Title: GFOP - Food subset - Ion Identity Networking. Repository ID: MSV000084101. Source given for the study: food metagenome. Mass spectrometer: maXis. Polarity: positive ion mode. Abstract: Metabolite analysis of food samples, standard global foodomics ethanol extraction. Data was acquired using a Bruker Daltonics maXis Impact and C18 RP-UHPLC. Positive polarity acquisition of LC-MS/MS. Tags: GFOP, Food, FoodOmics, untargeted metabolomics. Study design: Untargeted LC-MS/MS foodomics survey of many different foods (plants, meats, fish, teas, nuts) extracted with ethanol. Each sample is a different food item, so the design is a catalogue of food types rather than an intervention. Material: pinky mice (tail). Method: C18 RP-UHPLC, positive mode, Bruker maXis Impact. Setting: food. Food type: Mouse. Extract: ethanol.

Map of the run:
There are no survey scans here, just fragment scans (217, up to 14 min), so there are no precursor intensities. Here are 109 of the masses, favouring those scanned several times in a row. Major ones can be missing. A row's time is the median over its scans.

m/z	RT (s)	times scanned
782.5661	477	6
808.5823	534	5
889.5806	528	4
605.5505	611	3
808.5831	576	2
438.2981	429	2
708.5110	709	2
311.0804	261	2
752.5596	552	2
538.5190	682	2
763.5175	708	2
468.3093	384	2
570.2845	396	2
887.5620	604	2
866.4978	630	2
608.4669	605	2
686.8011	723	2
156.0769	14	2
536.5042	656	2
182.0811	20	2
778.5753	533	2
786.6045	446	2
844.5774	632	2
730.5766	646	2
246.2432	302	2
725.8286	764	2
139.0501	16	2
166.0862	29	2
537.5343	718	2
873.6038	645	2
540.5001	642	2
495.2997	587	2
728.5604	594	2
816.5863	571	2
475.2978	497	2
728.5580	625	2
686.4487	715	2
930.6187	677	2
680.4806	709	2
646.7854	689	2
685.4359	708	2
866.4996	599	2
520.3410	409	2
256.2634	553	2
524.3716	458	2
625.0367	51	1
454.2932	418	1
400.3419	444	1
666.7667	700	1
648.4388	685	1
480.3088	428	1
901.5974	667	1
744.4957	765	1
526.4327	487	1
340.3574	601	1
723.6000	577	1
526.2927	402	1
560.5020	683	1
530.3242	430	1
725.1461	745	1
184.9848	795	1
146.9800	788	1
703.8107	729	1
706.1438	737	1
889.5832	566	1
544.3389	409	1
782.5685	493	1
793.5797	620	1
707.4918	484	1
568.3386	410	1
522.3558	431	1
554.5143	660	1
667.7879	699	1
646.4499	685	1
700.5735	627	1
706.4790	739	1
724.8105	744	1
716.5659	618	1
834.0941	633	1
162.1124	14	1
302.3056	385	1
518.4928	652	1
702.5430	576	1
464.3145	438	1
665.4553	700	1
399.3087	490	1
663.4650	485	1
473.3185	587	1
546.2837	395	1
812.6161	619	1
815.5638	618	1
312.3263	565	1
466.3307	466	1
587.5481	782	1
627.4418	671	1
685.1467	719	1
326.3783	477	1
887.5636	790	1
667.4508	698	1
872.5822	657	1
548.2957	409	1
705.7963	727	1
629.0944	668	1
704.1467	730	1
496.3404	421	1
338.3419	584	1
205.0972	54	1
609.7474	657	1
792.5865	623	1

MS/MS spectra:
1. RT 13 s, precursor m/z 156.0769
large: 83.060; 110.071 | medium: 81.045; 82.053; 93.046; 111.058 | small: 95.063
Losses: CH2O2 (formic acid (or H2O + CO)) to 110.071, C2H5NO2 (glycine) to 81.045. Marker ions: 110.071 histidine immonium. [M+H]+ of histidine (C6H9N3O2); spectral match. NC(Cc1cnc[nH]1)C(=O)O

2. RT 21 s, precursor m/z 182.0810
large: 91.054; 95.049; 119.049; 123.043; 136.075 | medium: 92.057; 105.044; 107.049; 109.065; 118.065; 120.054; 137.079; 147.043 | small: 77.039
Peaks explained: 136.075 C8H10NO+, 123.043 C7H7O2+, 119.049 C8H7O+, 107.049 C7H7O+, 95.049 C6H7O+, 91.054 C7H7+. Neutral formula C9H11NO3 ([M+H]+); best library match Tyrosine, SMILES NC(Cc1ccc(O)cc1)C(=O)O.

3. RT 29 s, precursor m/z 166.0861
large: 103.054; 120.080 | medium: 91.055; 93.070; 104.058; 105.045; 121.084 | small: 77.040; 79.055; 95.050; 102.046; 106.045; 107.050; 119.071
Fragments: 120.080 C8H10N+, 103.054 C8H7+, 95.050 C6H7O+, 93.070 C7H9+, 79.055 C6H7+. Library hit: Phenylalanine; C9H11NO2; [M+H]+; NC(Cc1ccccc1)C(=O)O.

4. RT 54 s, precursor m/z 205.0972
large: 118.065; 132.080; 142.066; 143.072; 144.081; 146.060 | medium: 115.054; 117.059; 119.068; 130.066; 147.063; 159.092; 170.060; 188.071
Tryptophan, C11H12N2O2, [M+H]+, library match (level 2). SMILES NC(Cc1c[nH]c2ccccc12)C(=O)O

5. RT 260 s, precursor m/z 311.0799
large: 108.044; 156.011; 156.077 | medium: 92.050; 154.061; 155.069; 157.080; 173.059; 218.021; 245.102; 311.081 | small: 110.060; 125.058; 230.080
Fragment formulas: 156.077 C6H10N3O2+, 156.011 C6H6NO2S+, 108.044 C6H6NO+, 92.050 C6H6N+. [M+H]+ of C12H14N4O4S, probably Sulfadimethoxine, COc1cc(NS(=O)(=O)c2ccc(N)cc2)nc(OC)n1.
Possible structures for C12H14N4O4S [M+H]+ (probability):
Sulfadimethoxine, COc1cc(NS(=O)(=O)c2ccc(N)cc2)nc(OC)n1, p=0.79
sulphamoprine, COc1cc(OC)nc(NS(=O)(=O)c2ccc(N)cc2)n1, p=0.09
Sulfadoxine, COc1ncnc(NS(=O)(=O)c2ccc(N)cc2)c1OC, p=0.05
not listed, p=0.07

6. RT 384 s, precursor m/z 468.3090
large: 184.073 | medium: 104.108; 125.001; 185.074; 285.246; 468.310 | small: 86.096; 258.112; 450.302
Fragments are those of a lysophosphatidylcholine. Mass fits LPC 14:0, C22H46NO7P, as [M+H]+. The spectrum gives chain length, not branching or attachment site.

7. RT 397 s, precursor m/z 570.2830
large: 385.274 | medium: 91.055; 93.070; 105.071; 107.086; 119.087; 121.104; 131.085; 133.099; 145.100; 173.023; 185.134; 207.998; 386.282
Assigned ions: 385.274 C25H37O3+, 131.085 C10H11+. Tentative: LPS 22:6 (C28H44NO9P, [M+H]+).

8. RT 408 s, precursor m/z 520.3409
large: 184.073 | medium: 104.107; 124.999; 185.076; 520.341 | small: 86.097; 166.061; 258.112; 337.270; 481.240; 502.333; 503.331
Fragment formulas: 124.999 C2H6O4P+, 104.107 C5H14NO+. LPC 18:2, C26H50NO7P, [M+H]+; lysophosphatidylcholine by its class-specific fragments. The chain is known only by its carbons and double bonds.

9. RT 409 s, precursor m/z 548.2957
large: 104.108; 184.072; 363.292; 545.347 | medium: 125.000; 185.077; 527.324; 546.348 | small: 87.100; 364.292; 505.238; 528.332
Tentatively the lipid LPS 20:3 (C26H46NO9P, [M+H]+).

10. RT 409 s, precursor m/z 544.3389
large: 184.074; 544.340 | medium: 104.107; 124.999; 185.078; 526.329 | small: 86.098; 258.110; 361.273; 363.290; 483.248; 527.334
[M+H]+ of LPC 20:4, C28H50NO7P (rule-based lipid annotation).

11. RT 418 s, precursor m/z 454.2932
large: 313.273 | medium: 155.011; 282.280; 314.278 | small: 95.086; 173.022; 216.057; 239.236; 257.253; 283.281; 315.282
Peaks explained: 313.273 C19H37O3+, 282.280 C18H36NO+, 155.011 C3H8O5P+. LPE 16:0, C21H44NO7P, [M+H]+; lysophosphatidylethanolamine by its class-specific fragments. Branching and the place of the chain on the backbone are not determined.

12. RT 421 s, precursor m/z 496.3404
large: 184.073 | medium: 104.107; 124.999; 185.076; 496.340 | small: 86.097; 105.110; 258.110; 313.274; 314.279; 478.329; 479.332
lysophosphatidylcholine; LPC 16:0; C24H50NO7P; [M+H]+.

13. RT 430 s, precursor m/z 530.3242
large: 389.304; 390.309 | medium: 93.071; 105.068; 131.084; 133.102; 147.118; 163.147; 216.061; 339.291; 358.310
Fragments are those of a lysophosphatidylethanolamine. Mass fits LPE 22:4, C27H48NO7P, as [M+H]+.

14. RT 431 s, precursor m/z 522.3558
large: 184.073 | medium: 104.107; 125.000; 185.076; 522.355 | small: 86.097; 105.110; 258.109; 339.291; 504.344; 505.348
LPC 18:1, C26H52NO7P, [M+H]+; lysophosphatidylcholine by its class-specific fragments.

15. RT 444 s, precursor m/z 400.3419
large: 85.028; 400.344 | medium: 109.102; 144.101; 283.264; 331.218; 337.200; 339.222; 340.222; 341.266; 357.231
Level 3: CAR 16:0 | C23H45NO4 | [M+H]+. Branching and the place of the chain on the backbone are not determined.

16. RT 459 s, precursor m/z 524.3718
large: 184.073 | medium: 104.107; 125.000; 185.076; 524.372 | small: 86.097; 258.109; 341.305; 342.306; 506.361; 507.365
Fragments: 341.305 C21H41O3+, 125.000 C2H6O4P+, 104.107 C5H14NO+, 86.097 C5H12N+. Level 3: LPC 18:0 | C26H54NO7P | [M+H]+.

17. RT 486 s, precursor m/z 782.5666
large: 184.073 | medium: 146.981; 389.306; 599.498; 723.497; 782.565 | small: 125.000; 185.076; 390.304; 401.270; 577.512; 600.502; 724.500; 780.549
Losses: C5H14NO4P (phosphocholine) to 599.498. C42H82NO8P, seen as [M+Na]+: PC 34:1.

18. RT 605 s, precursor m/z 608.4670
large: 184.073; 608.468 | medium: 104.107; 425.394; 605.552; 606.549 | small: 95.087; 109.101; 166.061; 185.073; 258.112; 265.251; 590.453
Assigned ions: 590.453 C32H65NO6P+, 104.107 C5H14NO+. [M+H]+ of LPC 24:0, C32H66NO7P (rule-based lipid annotation).

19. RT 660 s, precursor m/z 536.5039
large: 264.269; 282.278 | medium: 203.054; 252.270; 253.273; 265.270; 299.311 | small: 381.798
Level 3: Cer 18:1;O2/16:1 | C34H65NO3 | [M+H]+. Double-bond positions are not determined.

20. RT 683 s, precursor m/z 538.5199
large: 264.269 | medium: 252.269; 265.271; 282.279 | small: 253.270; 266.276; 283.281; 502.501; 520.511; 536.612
Fragment formulas: 282.279 C18H36NO+, 264.269 C18H34N+, 252.269 C17H34N+. Fragments are those of a ceramide. Mass fits Cer 18:1;O2/16:0, C34H67NO3, as [M+H]+.

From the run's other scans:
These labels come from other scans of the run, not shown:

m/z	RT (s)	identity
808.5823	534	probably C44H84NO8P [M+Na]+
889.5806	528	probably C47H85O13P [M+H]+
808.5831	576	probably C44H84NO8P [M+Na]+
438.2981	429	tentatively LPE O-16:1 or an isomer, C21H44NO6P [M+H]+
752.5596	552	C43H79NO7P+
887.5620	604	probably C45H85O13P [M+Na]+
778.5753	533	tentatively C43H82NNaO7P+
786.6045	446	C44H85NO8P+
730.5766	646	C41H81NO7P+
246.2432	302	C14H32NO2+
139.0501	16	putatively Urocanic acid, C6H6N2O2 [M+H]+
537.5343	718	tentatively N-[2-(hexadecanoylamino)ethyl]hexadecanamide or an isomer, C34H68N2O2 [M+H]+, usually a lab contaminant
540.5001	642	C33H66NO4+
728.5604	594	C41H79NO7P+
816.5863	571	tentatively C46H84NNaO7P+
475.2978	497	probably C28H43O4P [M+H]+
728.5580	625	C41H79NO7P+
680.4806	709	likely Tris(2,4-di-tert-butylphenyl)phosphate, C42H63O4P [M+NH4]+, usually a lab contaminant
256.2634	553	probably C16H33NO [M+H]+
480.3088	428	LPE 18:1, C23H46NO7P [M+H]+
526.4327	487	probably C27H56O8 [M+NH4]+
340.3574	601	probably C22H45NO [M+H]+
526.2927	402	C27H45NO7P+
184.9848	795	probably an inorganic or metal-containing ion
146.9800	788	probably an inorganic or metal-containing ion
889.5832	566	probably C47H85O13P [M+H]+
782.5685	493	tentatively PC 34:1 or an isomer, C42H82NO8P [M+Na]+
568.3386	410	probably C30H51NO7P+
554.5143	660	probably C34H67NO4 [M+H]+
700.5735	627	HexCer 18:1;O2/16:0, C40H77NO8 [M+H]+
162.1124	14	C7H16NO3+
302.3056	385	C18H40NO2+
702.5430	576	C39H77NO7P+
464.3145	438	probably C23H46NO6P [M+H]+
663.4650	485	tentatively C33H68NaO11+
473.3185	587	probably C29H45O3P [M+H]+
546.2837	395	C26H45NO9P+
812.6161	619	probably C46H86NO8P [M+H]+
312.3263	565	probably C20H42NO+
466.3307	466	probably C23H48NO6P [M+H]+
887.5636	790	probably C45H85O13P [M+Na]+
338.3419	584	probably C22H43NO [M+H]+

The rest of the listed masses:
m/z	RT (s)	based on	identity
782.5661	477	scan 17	putatively PC 34:1, C42H82NO8P [M+Na]+
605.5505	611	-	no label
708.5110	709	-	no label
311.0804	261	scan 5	likely Sulfadimethoxine, C12H14N4O4S [M+H]+, often an added standard
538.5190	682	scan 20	Cer 18:1;O2/16:0, C34H67NO3 [M+H]+
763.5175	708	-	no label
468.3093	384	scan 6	LPC 14:0, C22H46NO7P [M+H]+
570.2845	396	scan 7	tentatively LPS 22:6 or an isomer, C28H44NO9P [M+H]+
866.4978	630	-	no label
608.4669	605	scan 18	LPC 24:0, C32H66NO7P [M+H]+
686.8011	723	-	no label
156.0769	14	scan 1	putatively histidine, C6H9N3O2 [M+H]+
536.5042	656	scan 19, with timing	Cer 18:1;O2/16:1, C34H65NO3 [M+H]+, though it may just be [M+H-H2O]+ of the molecule that gives 554.5143 (C34H67NO4)
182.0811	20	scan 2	putatively Tyrosine, C9H11NO3 [M+H]+
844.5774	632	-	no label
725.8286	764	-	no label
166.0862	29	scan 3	putatively Phenylalanine, C9H11NO2 [M+H]+
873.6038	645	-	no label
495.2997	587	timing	probably [M+Na]+ of the molecule that gives 473.3185 (C29H45O3P)
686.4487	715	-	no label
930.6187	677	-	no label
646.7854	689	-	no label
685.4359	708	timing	probably [M+Na]+ of the molecule that gives 680.4806 (likely Tris(2,4-di-tert-butylphenyl)phosphate), usually a lab contaminant
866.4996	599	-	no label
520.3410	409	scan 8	LPC 18:2, C26H50NO7P [M+H]+
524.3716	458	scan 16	LPC 18:0, C26H54NO7P [M+H]+
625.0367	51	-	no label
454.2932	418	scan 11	LPE 16:0, C21H44NO7P [M+H]+
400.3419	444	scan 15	CAR 16:0, C23H45NO4 [M+H]+
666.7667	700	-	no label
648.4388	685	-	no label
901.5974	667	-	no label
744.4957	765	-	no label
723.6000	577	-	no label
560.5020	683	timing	probably [M+Na]+ of the molecule that gives 538.5190 (Cer 18:1;O2/16:0)
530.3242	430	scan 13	LPE 22:4, C27H48NO7P [M+H]+
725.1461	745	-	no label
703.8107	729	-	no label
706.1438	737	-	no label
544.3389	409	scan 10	LPC 20:4, C28H50NO7P [M+H]+
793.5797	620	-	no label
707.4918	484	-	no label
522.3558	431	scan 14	LPC 18:1, C26H52NO7P [M+H]+
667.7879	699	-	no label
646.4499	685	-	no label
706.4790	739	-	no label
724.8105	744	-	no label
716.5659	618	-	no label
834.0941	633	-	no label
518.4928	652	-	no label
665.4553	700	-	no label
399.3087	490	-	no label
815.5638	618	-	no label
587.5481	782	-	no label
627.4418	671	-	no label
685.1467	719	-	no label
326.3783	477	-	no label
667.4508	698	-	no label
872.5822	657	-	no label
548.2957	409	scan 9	tentatively LPS 20:3, C26H46NO9P [M+H]+
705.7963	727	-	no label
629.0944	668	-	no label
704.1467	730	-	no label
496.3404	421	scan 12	LPC 16:0, C24H50NO7P [M+H]+
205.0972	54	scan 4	putatively Tryptophan, C11H12N2O2 [M+H]+
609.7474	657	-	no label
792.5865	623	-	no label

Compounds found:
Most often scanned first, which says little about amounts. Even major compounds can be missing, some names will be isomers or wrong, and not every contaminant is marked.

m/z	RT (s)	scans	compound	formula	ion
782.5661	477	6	putatively PC 34:1	C42H82NO8P	[M+Na]+
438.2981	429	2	tentatively LPE O-16:1 or an isomer	C21H44NO6P	[M+H]+
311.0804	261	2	likely Sulfadimethoxine, often an added standard	C12H14N4O4S	[M+H]+
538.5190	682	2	Cer 18:1;O2/16:0	C34H67NO3	[M+H]+
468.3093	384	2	LPC 14:0	C22H46NO7P	[M+H]+
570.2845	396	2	tentatively LPS 22:6 or an isomer	C28H44NO9P	[M+H]+
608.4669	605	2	LPC 24:0	C32H66NO7P	[M+H]+
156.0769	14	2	putatively histidine	C6H9N3O2	[M+H]+
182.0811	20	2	putatively Tyrosine	C9H11NO3	[M+H]+
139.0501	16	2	putatively Urocanic acid	C6H6N2O2	[M+H]+
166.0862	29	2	putatively Phenylalanine	C9H11NO2	[M+H]+
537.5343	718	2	tentatively N-[2-(hexadecanoylamino)ethyl]hexadecanamide or an isomer, usually a lab contaminant	C34H68N2O2	[M+H]+
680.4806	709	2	likely Tris(2,4-di-tert-butylphenyl)phosphate, usually a lab contaminant	C42H63O4P	[M+NH4]+
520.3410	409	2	LPC 18:2	C26H50NO7P	[M+H]+
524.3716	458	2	LPC 18:0	C26H54NO7P	[M+H]+
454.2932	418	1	LPE 16:0	C21H44NO7P	[M+H]+
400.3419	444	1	CAR 16:0	C23H45NO4	[M+H]+
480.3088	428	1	LPE 18:1	C23H46NO7P	[M+H]+
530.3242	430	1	LPE 22:4	C27H48NO7P	[M+H]+
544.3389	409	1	LPC 20:4	C28H50NO7P	[M+H]+
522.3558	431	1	LPC 18:1	C26H52NO7P	[M+H]+
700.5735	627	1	HexCer 18:1;O2/16:0	C40H77NO8	[M+H]+
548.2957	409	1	tentatively LPS 20:3	C26H46NO9P	[M+H]+
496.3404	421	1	LPC 16:0	C24H50NO7P	[M+H]+
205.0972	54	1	putatively Tryptophan	C11H12N2O2	[M+H]+